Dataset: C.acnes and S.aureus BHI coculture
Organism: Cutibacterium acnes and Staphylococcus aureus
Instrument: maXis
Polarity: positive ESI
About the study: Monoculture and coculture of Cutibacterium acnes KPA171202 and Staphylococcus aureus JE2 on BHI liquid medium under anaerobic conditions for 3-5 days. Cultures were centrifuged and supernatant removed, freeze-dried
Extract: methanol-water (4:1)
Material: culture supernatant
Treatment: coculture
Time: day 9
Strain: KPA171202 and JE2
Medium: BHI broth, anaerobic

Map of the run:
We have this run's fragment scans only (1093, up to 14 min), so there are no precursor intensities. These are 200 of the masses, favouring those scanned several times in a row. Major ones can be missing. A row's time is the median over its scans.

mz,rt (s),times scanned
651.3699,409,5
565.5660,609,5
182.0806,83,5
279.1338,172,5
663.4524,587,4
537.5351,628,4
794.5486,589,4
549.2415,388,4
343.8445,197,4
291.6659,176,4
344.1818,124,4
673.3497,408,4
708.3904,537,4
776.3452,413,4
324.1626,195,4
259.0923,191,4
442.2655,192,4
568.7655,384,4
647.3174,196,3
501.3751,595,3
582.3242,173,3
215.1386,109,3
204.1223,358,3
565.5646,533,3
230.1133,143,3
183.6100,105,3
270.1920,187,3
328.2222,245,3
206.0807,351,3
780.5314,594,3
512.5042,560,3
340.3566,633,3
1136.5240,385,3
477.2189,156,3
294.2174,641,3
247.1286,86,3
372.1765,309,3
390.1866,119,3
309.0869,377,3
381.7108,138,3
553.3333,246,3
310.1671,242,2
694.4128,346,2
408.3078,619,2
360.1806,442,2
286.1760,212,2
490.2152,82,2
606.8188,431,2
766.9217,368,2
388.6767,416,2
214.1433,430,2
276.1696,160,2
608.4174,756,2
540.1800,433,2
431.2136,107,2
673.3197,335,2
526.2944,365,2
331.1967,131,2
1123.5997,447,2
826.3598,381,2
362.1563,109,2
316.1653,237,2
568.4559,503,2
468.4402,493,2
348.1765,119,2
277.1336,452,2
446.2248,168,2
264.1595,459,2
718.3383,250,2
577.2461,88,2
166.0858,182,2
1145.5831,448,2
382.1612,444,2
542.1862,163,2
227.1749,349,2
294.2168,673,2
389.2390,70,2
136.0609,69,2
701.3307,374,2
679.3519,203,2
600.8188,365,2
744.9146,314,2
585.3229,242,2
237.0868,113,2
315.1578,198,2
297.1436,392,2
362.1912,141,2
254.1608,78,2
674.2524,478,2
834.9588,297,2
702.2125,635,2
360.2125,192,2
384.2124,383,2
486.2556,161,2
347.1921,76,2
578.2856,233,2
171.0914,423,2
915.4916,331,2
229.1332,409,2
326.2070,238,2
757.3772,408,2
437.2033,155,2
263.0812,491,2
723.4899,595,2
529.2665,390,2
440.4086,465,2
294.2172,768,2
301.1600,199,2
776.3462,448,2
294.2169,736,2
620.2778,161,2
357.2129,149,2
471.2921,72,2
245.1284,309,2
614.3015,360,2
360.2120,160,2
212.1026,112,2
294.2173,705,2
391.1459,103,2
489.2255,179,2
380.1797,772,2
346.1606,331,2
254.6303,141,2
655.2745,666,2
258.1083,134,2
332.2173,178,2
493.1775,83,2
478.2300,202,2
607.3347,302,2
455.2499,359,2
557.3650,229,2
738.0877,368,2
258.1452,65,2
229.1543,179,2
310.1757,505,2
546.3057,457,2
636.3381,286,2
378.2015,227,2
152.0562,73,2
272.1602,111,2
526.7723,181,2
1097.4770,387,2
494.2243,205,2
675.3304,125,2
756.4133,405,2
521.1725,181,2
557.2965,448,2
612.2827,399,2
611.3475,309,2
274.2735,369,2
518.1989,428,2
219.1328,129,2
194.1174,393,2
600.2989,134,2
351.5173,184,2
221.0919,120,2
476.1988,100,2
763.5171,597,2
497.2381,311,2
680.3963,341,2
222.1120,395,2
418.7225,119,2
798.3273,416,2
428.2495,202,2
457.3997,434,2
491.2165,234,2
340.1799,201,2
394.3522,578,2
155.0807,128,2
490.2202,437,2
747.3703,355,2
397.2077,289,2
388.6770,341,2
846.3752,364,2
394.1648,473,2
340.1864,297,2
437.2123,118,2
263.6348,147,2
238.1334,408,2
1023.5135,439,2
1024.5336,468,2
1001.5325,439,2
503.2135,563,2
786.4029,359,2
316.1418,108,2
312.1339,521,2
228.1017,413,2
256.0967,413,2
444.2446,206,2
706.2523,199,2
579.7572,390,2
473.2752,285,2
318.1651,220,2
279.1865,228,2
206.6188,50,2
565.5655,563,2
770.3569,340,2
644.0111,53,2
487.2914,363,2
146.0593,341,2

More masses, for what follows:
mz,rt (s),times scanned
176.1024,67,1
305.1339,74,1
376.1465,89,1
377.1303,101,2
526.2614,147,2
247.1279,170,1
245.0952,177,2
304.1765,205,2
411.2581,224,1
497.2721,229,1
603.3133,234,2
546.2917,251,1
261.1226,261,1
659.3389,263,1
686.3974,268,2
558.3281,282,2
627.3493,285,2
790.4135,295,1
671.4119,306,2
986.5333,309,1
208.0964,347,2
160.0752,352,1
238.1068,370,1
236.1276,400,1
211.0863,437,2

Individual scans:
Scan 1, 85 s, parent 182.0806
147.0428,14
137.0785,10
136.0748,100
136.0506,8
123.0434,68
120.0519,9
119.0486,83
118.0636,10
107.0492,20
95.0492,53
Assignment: Level 3: C9H11NO3 | [M+H]+ | Tyrosine or isomer | NC(Cc1ccc(O)cc1)C(=O)O Alternative with the same formula: o-Tyrosine (NC(Cc1ccccc1O)C(=O)O).
Peak formulas, by exact mass:
  95.0492 = C6H7O+ (loss of C3H5NO2)
  107.0492 = C7H7O+ (loss of C2H5NO2)
  119.0486 = C8H7O+ (loss of CH5NO2)
  123.0434 = C7H7O2+ (loss of C2H5NO)
  136.0748 = C8H10NO+ (loss of CH2O2)
  147.0428 = C9H7O2+ (loss of H2O + NH3)

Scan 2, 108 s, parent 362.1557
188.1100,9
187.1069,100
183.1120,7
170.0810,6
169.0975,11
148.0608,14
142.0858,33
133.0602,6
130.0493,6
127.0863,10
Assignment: Tentatively Asp-Val-Glu, CC(C)C(NC(=O)C(N)CC(=O)O)C(=O)NC(CCC(=O)O)C(=O)O or a related isomer (C14H23N3O8, [M+H]+).
Peak formulas, by exact mass:
  127.0863 = C6H11N2O+
  130.0493 = C5H8NO3+
  133.0602 = C4H9N2O3+
  142.0858 = C7H12NO2+
  170.0810 = C8H12NO3+
  183.1120 = C9H15N2O2+
  187.1069 = C8H15N2O3+
Ranked candidates for C14H23N3O8 [M+H]+:
  Asp-Val-Glu, CC(C)C(NC(=O)C(N)CC(=O)O)C(=O)NC(CCC(=O)O)C(=O)O 0.33
  none of these 0.67

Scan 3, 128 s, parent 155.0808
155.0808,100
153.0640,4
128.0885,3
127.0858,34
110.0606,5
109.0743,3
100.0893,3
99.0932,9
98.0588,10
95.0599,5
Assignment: Tentatively Cyclo-prolylglycine, O=C1NCC(=O)N2CCCC12 or a related isomer (C7H10N2O2, [M+H]+). A better scan would help confirm this.
Peak formulas, by exact mass:
  95.0599 = C5H7N2+ (loss of C2H4O2)
  98.0588 = C5H8NO+ (loss of C2H3NO)
  127.0858 = C6H11N2O+ (loss of CO)
  155.0808 = C7H11N2O2+ (precursor)

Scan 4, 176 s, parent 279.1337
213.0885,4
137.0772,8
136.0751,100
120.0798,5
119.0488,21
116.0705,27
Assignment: [M+H]+ of C14H18N2O4. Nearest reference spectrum tyrosyl-proline, NC(Cc1ccc(O)cc1)C(=O)N1CCCC1C(=O)O; the fit is partial, so an isomer is as likely.
Peak formulas, by exact mass:
  116.0705 = C5H10NO2+
  119.0488 = C8H7O+
  120.0798 = C8H10N+
  136.0751 = C8H10NO+

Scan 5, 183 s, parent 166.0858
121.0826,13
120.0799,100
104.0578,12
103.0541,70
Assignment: Tentatively Phenylalanine, NC(Cc1ccccc1)C(=O)O (C9H11NO2, [M+H]+). Likely class: Carboxylic acids and derivatives.
Peak formulas, by exact mass:
  103.0541 = C8H7+ (loss of CH5NO2)
  120.0799 = C8H10N+ (loss of CH2O2)
Ranked candidates for C9H11NO2 [M+H]+:
  Phenylalanine, NC(Cc1ccccc1)C(=O)O 0.69
  none of these 0.31

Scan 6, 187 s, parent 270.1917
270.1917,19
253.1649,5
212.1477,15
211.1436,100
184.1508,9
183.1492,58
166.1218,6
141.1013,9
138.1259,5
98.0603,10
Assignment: Tentatively cyclo(L-Leu-Arg), CC(C)CC1NC(=O)C(CCCNC(=N)N)NC1=O or a related isomer (C12H23N5O2, [M+H]+).
Peak formulas, by exact mass:
  98.0603 = C5H8NO+
  141.1013 = C7H13N2O+
  166.1218 = C10H16NO+
  183.1492 = C10H19N2O+ (loss of C2H5N3O)
  211.1436 = C11H19N2O2+ (loss of CH5N3)
  253.1649 = C12H21N4O2+ (loss of NH3)
  270.1917 = C12H24N5O2+ (precursor)
Ranked candidates for C12H23N5O2 [M+H]+:
  cyclo(L-Leu-Arg), CC(C)CC1NC(=O)C(CCCNC(=N)N)NC1=O 0.36
  CCC(C)C1NC(=O)C(CCCNC(=N)N)NC1=O (in silico) 0.08
  none of these 0.56

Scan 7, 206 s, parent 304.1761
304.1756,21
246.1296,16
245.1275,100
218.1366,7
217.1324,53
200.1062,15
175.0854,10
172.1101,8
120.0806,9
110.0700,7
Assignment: Likely N=C(N)NCCCC1NC(=O)C(Cc2ccccc2)NC1=O or a close isomer (C15H21N5O2, [M+H]+). Likely class: Carboxylic acids and derivatives.
Peak formulas, by exact mass:
  110.0700 = C5H8N3+
  120.0806 = C8H10N+
  175.0854 = C10H11N2O+
  200.1062 = C13H14NO+
  217.1324 = C13H17N2O+ (loss of C2H5N3O)
  245.1275 = C14H17N2O2+ (loss of CH5N3)
  304.1756 = C15H22N5O2+ (precursor)

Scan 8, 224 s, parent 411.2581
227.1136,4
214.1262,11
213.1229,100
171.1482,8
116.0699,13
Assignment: Tentatively CC(C)C(N)C(=O)NC(C(=O)N1CCCC1C(=O)N1CCCC1C(=O)O)C(C)C or a related isomer (C20H34N4O5, [M+H]+). Likely class: Polypeptides.
Peak formulas, by exact mass:
  116.0699 = C5H10NO2+
  171.1482 = C9H19N2O+
  213.1229 = C10H17N2O3+
  227.1136 = C9H15N4O3+

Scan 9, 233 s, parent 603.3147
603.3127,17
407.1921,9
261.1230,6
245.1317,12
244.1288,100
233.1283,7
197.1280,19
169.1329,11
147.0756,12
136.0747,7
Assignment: Likely CC(C)C(N)C(=O)N1CCCC1C(=O)NC(Cc1ccc(O)cc1)C(=O)N1CCCC1C(=O)NC(CCC(N)=O)C(=O)O or a close isomer (C29H42N6O8, [M+H]+). Likely class: Polypeptides.
Peak formulas, by exact mass:
  136.0747 = C8H10NO+
  147.0756 = C5H11N2O3+
  169.1329 = C9H17N2O+
  197.1280 = C10H17N2O2+
  233.1283 = C13H17N2O2+
  244.1288 = C10H18N3O4+
  261.1230 = C14H17N2O3+
  603.3127 = C29H43N6O8+ (precursor)

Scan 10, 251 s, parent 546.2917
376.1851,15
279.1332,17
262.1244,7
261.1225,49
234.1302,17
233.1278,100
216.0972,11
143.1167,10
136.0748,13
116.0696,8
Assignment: Tentatively CC(N)C(=O)NC(C(=O)N1CCCC1C(=O)NC(Cc1ccc(O)cc1)C(=O)N1CCCC1C(=O)O)C(C)C or a related isomer (C27H39N5O7, [M+H]+).
Peak formulas, by exact mass:
  116.0696 = C5H10NO2+
  136.0748 = C8H10NO+
  143.1167 = C7H15N2O+
  216.0972 = C8H14N3O4+
  233.1278 = C13H17N2O2+
  261.1225 = C14H17N2O3+
  279.1332 = C14H19N2O4+
  376.1851 = C19H26N3O5+

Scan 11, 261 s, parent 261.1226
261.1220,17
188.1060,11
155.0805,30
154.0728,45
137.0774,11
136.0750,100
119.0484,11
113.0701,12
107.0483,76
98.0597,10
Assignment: cyclo(tyrosyl-prolyl), C14H16N2O3, [M+H]+, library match (level 2). SMILES O=C1C(Cc2ccc(O)cc2)N=C(O)C2CCCN12 Regioisomers cannot be ruled out by MS2. Belongs to Organic acids and derivatives / Carboxylic acids and derivatives.
Peak formulas, by exact mass:
  98.0597 = C5H8NO+
  107.0483 = C7H7O+ hydroxybenzyl
  113.0701 = C5H9N2O+
  119.0484 = C8H7O+
  136.0750 = C8H10NO+ tyrosine immonium
  154.0728 = C7H10N2O2+•
  155.0805 = C7H11N2O2+ (*C1N=C(O)C2CCCN2C1=O)
  188.1060 = C12H14NO+ (loss of C2H3NO2)
  261.1220 = C14H17N2O3+ (precursor)

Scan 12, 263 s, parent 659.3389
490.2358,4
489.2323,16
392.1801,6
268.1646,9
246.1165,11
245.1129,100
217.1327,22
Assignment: Likely CC(NC(=O)C(N)C(C)C)C(=O)N1CCCC1C(=O)NC(Cc1ccccc1)C(=O)N1CCCC1C(=O)NC(CCC(=O)O)C(=O)O or a close isomer (C32H46N6O9, [M+H]+).
Peak formulas, by exact mass:
  217.1327 = C13H17N2O+
  268.1646 = C13H22N3O3+
  392.1801 = C19H26N3O6+
  489.2323 = C24H33N4O7+

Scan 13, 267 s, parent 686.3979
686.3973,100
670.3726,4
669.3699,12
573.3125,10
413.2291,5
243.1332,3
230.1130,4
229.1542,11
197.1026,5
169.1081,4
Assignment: Tentatively CCC(C)C(NC(=O)C1CCCN1C(=O)C(Cc1ccccc1)NC(=O)C1CCCN1C(=O)CNC(=O)C(N)CCCNC(=N)N)C(=O)O or a related isomer (C33H51N9O7, [M+H]+). Likely class: Polypeptides.
Peak formulas, by exact mass:
  169.1081 = C7H13N4O+
  197.1026 = C8H13N4O2+
  229.1542 = C11H21N2O3+
  573.3125 = C27H41N8O6+
  669.3699 = C33H49N8O7+ (loss of NH3)
  686.3973 = C33H52N9O7+ (precursor)

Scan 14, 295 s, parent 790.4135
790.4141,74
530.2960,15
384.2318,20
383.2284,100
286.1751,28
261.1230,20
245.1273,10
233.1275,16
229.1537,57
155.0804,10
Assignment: Likely CCC(C)C(NC(=O)C1CCCN1C(=O)CNC(=O)C1CCCN1C(=O)C(Cc1ccccc1)NC(=O)C1CCCN1C(=O)C(N)Cc1ccc(O)cc1)C(=O)O or a close isomer (C41H55N7O9, [M+H]+).
Peak formulas, by exact mass:
  155.0804 = C7H11N2O2+
  229.1537 = C11H21N2O3+
  233.1275 = C13H17N2O2+
  245.1273 = C14H17N2O2+
  261.1230 = C14H17N2O3+
  530.2960 = C27H40N5O6+
  790.4141 = C41H56N7O9+ (precursor)

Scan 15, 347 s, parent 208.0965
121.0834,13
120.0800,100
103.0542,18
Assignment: [M+H]+ of C11H13NO3, probably N-acetylphenylalanine, CC(=O)NC(Cc1ccccc1)C(=O)O. Likely class: Carboxylic acids and derivatives.
Peak formulas, by exact mass:
  103.0542 = C8H7+
  120.0800 = C8H10N+ phenylalanine immonium
Ranked candidates for C11H13NO3 [M+H]+:
  N-acetylphenylalanine, CC(=O)NC(Cc1ccccc1)C(=O)O 0.90
  none of these 0.10

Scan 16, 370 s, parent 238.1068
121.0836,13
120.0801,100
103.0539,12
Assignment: Tentatively N-lactoyl-phenylalanine, CC(O)C(=O)NC(Cc1ccccc1)C(=O)O (C12H15NO4, [M+H]+). Likely class: Carboxylic acids and derivatives. A better scan would help confirm this.
Peak formulas, by exact mass:
  103.0539 = C8H7+
  120.0801 = C8H10N+
Ranked candidates for C12H15NO4 [M+H]+:
  N-lactoyl-phenylalanine, CC(O)C(=O)NC(Cc1ccccc1)C(=O)O 0.51
  none of these 0.49

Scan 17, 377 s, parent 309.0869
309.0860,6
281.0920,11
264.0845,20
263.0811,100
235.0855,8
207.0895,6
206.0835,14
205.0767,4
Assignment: [M+H]+ of C17H12N2O4, probably Flazin, O=C(O)c1cc2c([nH]c3ccccc32)c(-c2ccc(CO)o2)n1.
Peak formulas, by exact mass:
  206.0835 = C14H10N2+•
  235.0855 = C15H11N2O+ (loss of C2H2O3)
  263.0811 = C16H11N2O2+ (loss of CH2O2)
  281.0920 = C16H13N2O3+ (loss of CO)
  309.0860 = C17H13N2O4+ (precursor)
Ranked candidates for C17H12N2O4 [M+H]+:
  Flazin, O=C(O)c1cc2c([nH]c3ccccc32)c(-c2ccc(CO)o2)n1 0.81
  none of these 0.19

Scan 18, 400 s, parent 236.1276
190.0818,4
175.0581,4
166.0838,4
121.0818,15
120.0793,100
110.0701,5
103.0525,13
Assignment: Tentatively Phe-C4:0, CCCC(=O)NC(Cc1ccccc1)C(=O)O or a related isomer (C13H17NO3, [M+H]+). A better scan would help confirm this.
Peak formulas, by exact mass:
  120.0793 = C8H10N+
Ranked candidates for C13H17NO3 [M+H]+:
  Phe-C4:0, CCCC(=O)NC(Cc1ccccc1)C(=O)O 0.40
  none of these 0.60

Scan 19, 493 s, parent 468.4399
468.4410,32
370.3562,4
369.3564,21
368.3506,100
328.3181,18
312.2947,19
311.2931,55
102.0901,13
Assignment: Tentatively CCCCCCCCCCCCCCCCCC(=O)OCCN1C(C)(C)CC(O)CC1(C)C or a related isomer (C29H57NO3, [M+H]+). Likely class: Fatty Acyls.
Peak formulas, by exact mass:
  102.0901 = C5H12NO+
  311.2931 = C20H39O2+
  328.3181 = C20H42NO2+
  368.3506 = C23H46NO2+
  468.4410 = C29H58NO3+ (precursor)

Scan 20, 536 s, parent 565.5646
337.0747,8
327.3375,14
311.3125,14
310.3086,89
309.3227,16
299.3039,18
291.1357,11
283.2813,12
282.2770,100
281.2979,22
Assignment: Likely N-[2-(hexadecanoylamino)ethyl]octadecanamide, CCCCCCCCCCCCCCCCCC(=O)NCCNC(=O)CCCCCCCCCCCCCCC or a close isomer (C36H72N2O2, [M+H]+). Likely class: Fatty Acyls. A better scan would help confirm this.
Peak formulas, by exact mass:
  282.2770 = C18H36NO+
  299.3039 = C18H39N2O+
  310.3086 = C20H40NO+

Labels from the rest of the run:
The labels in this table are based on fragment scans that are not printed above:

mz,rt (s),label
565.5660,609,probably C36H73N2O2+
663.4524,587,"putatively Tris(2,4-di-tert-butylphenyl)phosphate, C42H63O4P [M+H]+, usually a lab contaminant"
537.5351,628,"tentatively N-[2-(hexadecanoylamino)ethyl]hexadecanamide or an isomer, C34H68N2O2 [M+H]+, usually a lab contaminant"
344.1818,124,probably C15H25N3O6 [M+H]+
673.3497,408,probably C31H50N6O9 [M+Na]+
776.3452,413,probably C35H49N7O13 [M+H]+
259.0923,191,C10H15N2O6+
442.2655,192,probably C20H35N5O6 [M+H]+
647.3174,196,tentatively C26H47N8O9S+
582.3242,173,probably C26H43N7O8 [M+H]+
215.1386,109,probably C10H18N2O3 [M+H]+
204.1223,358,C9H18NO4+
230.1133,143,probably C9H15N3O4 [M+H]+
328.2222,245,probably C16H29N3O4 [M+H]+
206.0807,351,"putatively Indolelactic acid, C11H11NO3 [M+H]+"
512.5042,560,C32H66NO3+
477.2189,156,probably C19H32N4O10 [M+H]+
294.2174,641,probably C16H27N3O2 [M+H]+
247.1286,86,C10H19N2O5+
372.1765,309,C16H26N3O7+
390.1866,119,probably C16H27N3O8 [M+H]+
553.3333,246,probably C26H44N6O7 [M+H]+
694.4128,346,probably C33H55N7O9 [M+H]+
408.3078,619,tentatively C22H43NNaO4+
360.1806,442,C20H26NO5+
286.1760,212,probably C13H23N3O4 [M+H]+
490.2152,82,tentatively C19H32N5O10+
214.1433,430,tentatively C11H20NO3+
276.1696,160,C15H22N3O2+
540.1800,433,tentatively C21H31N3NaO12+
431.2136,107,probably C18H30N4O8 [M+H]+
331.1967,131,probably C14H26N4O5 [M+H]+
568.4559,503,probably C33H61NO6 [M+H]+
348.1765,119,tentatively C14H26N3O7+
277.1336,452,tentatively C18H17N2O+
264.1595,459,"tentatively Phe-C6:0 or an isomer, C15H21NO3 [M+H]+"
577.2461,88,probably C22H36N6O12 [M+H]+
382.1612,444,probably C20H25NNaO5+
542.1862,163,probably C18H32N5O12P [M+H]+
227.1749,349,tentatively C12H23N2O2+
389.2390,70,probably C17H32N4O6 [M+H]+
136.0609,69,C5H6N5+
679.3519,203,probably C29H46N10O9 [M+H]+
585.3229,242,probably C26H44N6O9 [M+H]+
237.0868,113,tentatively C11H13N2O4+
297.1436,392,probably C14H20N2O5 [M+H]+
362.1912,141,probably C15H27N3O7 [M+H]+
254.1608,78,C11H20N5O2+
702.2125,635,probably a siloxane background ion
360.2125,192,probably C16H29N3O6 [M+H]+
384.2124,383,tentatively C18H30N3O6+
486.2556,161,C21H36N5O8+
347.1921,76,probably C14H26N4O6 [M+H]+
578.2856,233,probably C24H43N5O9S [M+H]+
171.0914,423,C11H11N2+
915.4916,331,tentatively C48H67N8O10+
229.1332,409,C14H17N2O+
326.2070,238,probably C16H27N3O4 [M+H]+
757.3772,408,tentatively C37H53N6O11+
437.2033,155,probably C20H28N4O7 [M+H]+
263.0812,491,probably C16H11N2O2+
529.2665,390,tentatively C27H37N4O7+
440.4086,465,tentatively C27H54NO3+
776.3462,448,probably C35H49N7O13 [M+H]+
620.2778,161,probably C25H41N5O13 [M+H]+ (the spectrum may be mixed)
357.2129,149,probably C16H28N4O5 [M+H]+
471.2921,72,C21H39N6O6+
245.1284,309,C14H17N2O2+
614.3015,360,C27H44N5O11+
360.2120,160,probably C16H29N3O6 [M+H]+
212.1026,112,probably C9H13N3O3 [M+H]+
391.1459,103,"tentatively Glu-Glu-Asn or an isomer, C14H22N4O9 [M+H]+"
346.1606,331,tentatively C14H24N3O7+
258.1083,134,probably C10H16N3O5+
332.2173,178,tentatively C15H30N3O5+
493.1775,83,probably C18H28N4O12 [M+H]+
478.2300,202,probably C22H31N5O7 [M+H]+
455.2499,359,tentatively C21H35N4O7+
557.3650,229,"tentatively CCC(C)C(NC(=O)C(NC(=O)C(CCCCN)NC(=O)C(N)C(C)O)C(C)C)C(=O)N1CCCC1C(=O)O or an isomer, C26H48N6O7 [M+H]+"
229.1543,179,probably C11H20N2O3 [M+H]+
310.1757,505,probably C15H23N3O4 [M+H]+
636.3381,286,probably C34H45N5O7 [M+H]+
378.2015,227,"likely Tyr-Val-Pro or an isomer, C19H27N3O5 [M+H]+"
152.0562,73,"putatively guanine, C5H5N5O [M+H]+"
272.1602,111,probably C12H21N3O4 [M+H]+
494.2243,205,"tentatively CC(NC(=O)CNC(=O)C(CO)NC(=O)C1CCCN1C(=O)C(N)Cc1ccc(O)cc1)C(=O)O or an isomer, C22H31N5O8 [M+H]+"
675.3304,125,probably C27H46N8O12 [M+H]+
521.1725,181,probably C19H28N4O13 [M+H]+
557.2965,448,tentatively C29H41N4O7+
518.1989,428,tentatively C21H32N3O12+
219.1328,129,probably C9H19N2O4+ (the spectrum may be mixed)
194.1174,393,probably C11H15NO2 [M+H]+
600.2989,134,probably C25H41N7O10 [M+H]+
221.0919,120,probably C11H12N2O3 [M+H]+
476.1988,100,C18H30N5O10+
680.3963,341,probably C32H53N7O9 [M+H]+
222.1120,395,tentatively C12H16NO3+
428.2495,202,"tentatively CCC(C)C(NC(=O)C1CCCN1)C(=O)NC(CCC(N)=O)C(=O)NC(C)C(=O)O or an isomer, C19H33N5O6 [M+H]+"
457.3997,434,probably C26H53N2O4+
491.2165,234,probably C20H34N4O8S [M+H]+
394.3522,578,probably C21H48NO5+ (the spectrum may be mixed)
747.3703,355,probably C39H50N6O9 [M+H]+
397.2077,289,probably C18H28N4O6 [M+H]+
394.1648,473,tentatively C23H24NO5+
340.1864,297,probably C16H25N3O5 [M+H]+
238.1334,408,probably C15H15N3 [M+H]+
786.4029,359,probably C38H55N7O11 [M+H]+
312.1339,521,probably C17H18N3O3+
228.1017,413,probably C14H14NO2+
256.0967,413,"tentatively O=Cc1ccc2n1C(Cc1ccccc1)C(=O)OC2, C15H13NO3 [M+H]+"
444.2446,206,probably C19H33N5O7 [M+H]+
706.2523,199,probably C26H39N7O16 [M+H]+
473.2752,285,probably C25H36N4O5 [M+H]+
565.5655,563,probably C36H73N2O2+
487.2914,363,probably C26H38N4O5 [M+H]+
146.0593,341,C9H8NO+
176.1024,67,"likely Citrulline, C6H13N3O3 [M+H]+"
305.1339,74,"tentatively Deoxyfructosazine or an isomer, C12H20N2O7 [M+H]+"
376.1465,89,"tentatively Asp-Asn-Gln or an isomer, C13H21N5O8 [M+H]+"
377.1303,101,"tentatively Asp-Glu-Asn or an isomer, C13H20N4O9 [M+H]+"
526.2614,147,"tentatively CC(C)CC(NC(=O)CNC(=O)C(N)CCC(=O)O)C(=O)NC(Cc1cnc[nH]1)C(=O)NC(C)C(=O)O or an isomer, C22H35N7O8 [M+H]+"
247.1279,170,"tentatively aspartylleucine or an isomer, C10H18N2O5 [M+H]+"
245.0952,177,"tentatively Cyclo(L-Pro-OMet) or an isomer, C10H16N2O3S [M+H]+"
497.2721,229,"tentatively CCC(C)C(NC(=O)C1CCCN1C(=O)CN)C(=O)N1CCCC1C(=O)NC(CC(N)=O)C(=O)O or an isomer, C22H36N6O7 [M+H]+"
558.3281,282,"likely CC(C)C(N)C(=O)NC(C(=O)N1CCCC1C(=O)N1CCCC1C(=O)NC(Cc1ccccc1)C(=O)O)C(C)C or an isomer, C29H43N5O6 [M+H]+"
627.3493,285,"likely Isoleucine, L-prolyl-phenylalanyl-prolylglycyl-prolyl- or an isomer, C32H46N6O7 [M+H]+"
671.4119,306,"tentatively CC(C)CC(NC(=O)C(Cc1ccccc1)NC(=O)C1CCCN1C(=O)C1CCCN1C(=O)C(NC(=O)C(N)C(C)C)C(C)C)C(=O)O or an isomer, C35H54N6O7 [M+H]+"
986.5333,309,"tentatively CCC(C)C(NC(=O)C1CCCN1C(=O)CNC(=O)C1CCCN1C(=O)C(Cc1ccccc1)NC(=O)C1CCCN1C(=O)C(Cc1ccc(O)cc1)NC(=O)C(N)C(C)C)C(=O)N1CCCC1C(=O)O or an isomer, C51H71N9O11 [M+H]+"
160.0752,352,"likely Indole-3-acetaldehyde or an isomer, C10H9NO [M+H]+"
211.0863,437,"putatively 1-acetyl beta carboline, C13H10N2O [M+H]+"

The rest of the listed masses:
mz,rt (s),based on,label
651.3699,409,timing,probably [M+H]+ of the molecule that gives 673.3497 (C31H50N6O9)
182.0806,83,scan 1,"tentatively Tyrosine or an isomer, C9H11NO3 [M+H]+"
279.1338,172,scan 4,"tentatively tyrosyl-proline or an isomer, C14H18N2O4 [M+H]+"
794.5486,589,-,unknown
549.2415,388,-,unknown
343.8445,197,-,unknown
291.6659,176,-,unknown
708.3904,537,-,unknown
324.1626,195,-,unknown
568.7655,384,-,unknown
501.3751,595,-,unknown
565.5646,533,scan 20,"likely N-[2-(hexadecanoylamino)ethyl]octadecanamide or an isomer, C36H72N2O2 [M+H]+, usually a lab contaminant"
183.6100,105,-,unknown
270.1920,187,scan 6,"tentatively cyclo(L-Leu-Arg) or an isomer, C12H23N5O2 [M+H]+"
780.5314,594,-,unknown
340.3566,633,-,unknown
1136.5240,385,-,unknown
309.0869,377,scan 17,"likely Flazin, C17H12N2O4 [M+H]+"
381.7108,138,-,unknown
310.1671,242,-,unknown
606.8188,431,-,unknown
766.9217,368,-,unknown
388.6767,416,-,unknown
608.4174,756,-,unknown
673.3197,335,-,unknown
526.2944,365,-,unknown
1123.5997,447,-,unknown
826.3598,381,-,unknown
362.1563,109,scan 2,"tentatively Asp-Val-Glu or an isomer, C14H23N3O8 [M+H]+"
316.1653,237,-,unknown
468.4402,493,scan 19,"tentatively CCCCCCCCCCCCCCCCCC(=O)OCCN1C(C)(C)CC(O)CC1(C)C or an isomer, C29H57NO3 [M+H]+, usually a lab contaminant"
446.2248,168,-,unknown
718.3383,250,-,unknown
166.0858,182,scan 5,"tentatively Phenylalanine, C9H11NO2 [M+H]+"
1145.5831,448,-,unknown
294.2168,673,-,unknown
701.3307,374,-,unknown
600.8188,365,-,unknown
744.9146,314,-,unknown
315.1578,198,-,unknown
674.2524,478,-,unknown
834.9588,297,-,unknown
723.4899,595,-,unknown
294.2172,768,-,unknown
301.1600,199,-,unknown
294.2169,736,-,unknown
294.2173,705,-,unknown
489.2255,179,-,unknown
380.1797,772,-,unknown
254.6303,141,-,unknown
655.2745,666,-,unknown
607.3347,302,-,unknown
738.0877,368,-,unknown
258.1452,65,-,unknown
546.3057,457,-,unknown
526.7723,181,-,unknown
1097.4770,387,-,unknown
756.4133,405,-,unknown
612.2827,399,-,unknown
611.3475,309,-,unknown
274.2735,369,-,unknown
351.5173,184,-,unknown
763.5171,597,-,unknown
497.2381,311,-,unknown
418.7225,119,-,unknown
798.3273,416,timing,probably [M+Na]+ of the molecule that gives 776.3452 (C35H49N7O13)
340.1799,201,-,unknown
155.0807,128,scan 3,"tentatively Cyclo-prolylglycine or an isomer, C7H10N2O2 [M+H]+"
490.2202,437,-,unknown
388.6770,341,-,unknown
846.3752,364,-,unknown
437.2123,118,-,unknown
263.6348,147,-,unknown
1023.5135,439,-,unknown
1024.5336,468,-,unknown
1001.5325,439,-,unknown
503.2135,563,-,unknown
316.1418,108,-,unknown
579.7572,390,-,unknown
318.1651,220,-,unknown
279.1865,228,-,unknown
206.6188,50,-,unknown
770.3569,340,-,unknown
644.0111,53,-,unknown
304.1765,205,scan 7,"likely N=C(N)NCCCC1NC(=O)C(Cc2ccccc2)NC1=O or an isomer, C15H21N5O2 [M+H]+"
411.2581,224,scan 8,"tentatively CC(C)C(N)C(=O)NC(C(=O)N1CCCC1C(=O)N1CCCC1C(=O)O)C(C)C or an isomer, C20H34N4O5 [M+H]+"
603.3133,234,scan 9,"likely CC(C)C(N)C(=O)N1CCCC1C(=O)NC(Cc1ccc(O)cc1)C(=O)N1CCCC1C(=O)NC(CCC(N)=O)C(=O)O or an isomer, C29H42N6O8 [M+H]+"
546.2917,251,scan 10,"tentatively CC(N)C(=O)NC(C(=O)N1CCCC1C(=O)NC(Cc1ccc(O)cc1)C(=O)N1CCCC1C(=O)O)C(C)C or an isomer, C27H39N5O7 [M+H]+"
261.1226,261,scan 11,"putatively cyclo(tyrosyl-prolyl), C14H16N2O3 [M+H]+"
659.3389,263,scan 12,"likely CC(NC(=O)C(N)C(C)C)C(=O)N1CCCC1C(=O)NC(Cc1ccccc1)C(=O)N1CCCC1C(=O)NC(CCC(=O)O)C(=O)O or an isomer, C32H46N6O9 [M+H]+"
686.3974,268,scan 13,"tentatively CCC(C)C(NC(=O)C1CCCN1C(=O)C(Cc1ccccc1)NC(=O)C1CCCN1C(=O)CNC(=O)C(N)CCCNC(=N)N)C(=O)O or an isomer, C33H51N9O7 [M+H]+"
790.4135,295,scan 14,"likely CCC(C)C(NC(=O)C1CCCN1C(=O)CNC(=O)C1CCCN1C(=O)C(Cc1ccccc1)NC(=O)C1CCCN1C(=O)C(N)Cc1ccc(O)cc1)C(=O)O or an isomer, C41H55N7O9 [M+H]+"
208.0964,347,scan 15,"likely N-acetylphenylalanine, C11H13NO3 [M+H]+"
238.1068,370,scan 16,"tentatively N-lactoyl-phenylalanine, C12H15NO4 [M+H]+"
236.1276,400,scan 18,"tentatively Phe-C4:0 or an isomer, C13H17NO3 [M+H]+"

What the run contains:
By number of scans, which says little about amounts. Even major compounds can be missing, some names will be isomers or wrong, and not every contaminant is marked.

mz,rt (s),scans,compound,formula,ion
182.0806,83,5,tentatively Tyrosine or an isomer,C9H11NO3,[M+H]+
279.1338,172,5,tentatively tyrosyl-proline or an isomer,C14H18N2O4,[M+H]+
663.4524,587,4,"putatively Tris(2,4-di-tert-butylphenyl)phosphate, usually a lab contaminant",C42H63O4P,[M+H]+
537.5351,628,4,"tentatively N-[2-(hexadecanoylamino)ethyl]hexadecanamide or an isomer, usually a lab contaminant",C34H68N2O2,[M+H]+
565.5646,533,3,"likely N-[2-(hexadecanoylamino)ethyl]octadecanamide or an isomer, usually a lab contaminant",C36H72N2O2,[M+H]+
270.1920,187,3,tentatively cyclo(L-Leu-Arg) or an isomer,C12H23N5O2,[M+H]+
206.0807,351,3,putatively Indolelactic acid,C11H11NO3,[M+H]+
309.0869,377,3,likely Flazin,C17H12N2O4,[M+H]+
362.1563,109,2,tentatively Asp-Val-Glu or an isomer,C14H23N3O8,[M+H]+
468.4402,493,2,"tentatively CCCCCCCCCCCCCCCCCC(=O)OCCN1C(C)(C)CC(O)CC1(C)C or an isomer, usually a lab contaminant",C29H57NO3,[M+H]+
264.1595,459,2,tentatively Phe-C6:0 or an isomer,C15H21NO3,[M+H]+
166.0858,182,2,tentatively Phenylalanine,C9H11NO2,[M+H]+
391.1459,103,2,tentatively Glu-Glu-Asn or an isomer,C14H22N4O9,[M+H]+
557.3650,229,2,tentatively CCC(C)C(NC(=O)C(NC(=O)C(CCCCN)NC(=O)C(N)C(C)O)C(C)C)C(=O)N1CCCC1C(=O)O or an isomer,C26H48N6O7,[M+H]+
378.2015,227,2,likely Tyr-Val-Pro or an isomer,C19H27N3O5,[M+H]+
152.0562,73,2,putatively guanine,C5H5N5O,[M+H]+
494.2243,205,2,tentatively CC(NC(=O)CNC(=O)C(CO)NC(=O)C1CCCN1C(=O)C(N)Cc1ccc(O)cc1)C(=O)O or an isomer,C22H31N5O8,[M+H]+
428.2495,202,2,tentatively CCC(C)C(NC(=O)C1CCCN1)C(=O)NC(CCC(N)=O)C(=O)NC(C)C(=O)O or an isomer,C19H33N5O6,[M+H]+
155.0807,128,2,tentatively Cyclo-prolylglycine or an isomer,C7H10N2O2,[M+H]+
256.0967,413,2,tentatively O=Cc1ccc2n1C(Cc1ccccc1)C(=O)OC2,C15H13NO3,[M+H]+
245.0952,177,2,tentatively Cyclo(L-Pro-OMet) or an isomer,C10H16N2O3S,[M+H]+
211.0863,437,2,putatively 1-acetyl beta carboline,C13H10N2O,[M+H]+
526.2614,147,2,tentatively CC(C)CC(NC(=O)CNC(=O)C(N)CCC(=O)O)C(=O)NC(Cc1cnc[nH]1)C(=O)NC(C)C(=O)O or an isomer,C22H35N7O8,[M+H]+
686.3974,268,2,tentatively CCC(C)C(NC(=O)C1CCCN1C(=O)C(Cc1ccccc1)NC(=O)C1CCCN1C(=O)CNC(=O)C(N)CCCNC(=N)N)C(=O)O or an isomer,C33H51N9O7,[M+H]+
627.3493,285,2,"likely Isoleucine, L-prolyl-phenylalanyl-prolylglycyl-prolyl- or an isomer",C32H46N6O7,[M+H]+
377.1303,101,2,tentatively Asp-Glu-Asn or an isomer,C13H20N4O9,[M+H]+
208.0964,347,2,likely N-acetylphenylalanine,C11H13NO3,[M+H]+
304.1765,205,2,likely N=C(N)NCCCC1NC(=O)C(Cc2ccccc2)NC1=O or an isomer,C15H21N5O2,[M+H]+
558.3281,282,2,likely CC(C)C(N)C(=O)NC(C(=O)N1CCCC1C(=O)N1CCCC1C(=O)NC(Cc1ccccc1)C(=O)O)C(C)C or an isomer,C29H43N5O6,[M+H]+
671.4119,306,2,tentatively CC(C)CC(NC(=O)C(Cc1ccccc1)NC(=O)C1CCCN1C(=O)C1CCCN1C(=O)C(NC(=O)C(N)C(C)C)C(C)C)C(=O)O or an isomer,C35H54N6O7,[M+H]+
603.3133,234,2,likely CC(C)C(N)C(=O)N1CCCC1C(=O)NC(Cc1ccc(O)cc1)C(=O)N1CCCC1C(=O)NC(CCC(N)=O)C(=O)O or an isomer,C29H42N6O8,[M+H]+
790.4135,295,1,likely CCC(C)C(NC(=O)C1CCCN1C(=O)CNC(=O)C1CCCN1C(=O)C(Cc1ccccc1)NC(=O)C1CCCN1C(=O)C(N)Cc1ccc(O)cc1)C(=O)O or an isomer,C41H55N7O9,[M+H]+
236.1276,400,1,tentatively Phe-C4:0 or an isomer,C13H17NO3,[M+H]+
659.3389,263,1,likely CC(NC(=O)C(N)C(C)C)C(=O)N1CCCC1C(=O)NC(Cc1ccccc1)C(=O)N1CCCC1C(=O)NC(CCC(=O)O)C(=O)O or an isomer,C32H46N6O9,[M+H]+
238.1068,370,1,tentatively N-lactoyl-phenylalanine,C12H15NO4,[M+H]+
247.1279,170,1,tentatively aspartylleucine or an isomer,C10H18N2O5,[M+H]+
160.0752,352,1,likely Indole-3-acetaldehyde or an isomer,C10H9NO,[M+H]+
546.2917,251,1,tentatively CC(N)C(=O)NC(C(=O)N1CCCC1C(=O)NC(Cc1ccc(O)cc1)C(=O)N1CCCC1C(=O)O)C(C)C or an isomer,C27H39N5O7,[M+H]+
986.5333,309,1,tentatively CCC(C)C(NC(=O)C1CCCN1C(=O)CNC(=O)C1CCCN1C(=O)C(Cc1ccccc1)NC(=O)C1CCCN1C(=O)C(Cc1ccc(O)cc1)NC(=O)C(N)C(C)C)C(=O)N1CCCC1C(=O)O or an isomer,C51H71N9O11,[M+H]+
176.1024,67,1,likely Citrulline,C6H13N3O3,[M+H]+
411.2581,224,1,tentatively CC(C)C(N)C(=O)NC(C(=O)N1CCCC1C(=O)N1CCCC1C(=O)O)C(C)C or an isomer,C20H34N4O5,[M+H]+
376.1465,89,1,tentatively Asp-Asn-Gln or an isomer,C13H21N5O8,[M+H]+
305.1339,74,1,tentatively Deoxyfructosazine or an isomer,C12H20N2O7,[M+H]+
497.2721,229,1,tentatively CCC(C)C(NC(=O)C1CCCN1C(=O)CN)C(=O)N1CCCC1C(=O)NC(CC(N)=O)C(=O)O or an isomer,C22H36N6O7,[M+H]+
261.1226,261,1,putatively cyclo(tyrosyl-prolyl),C14H16N2O3,[M+H]+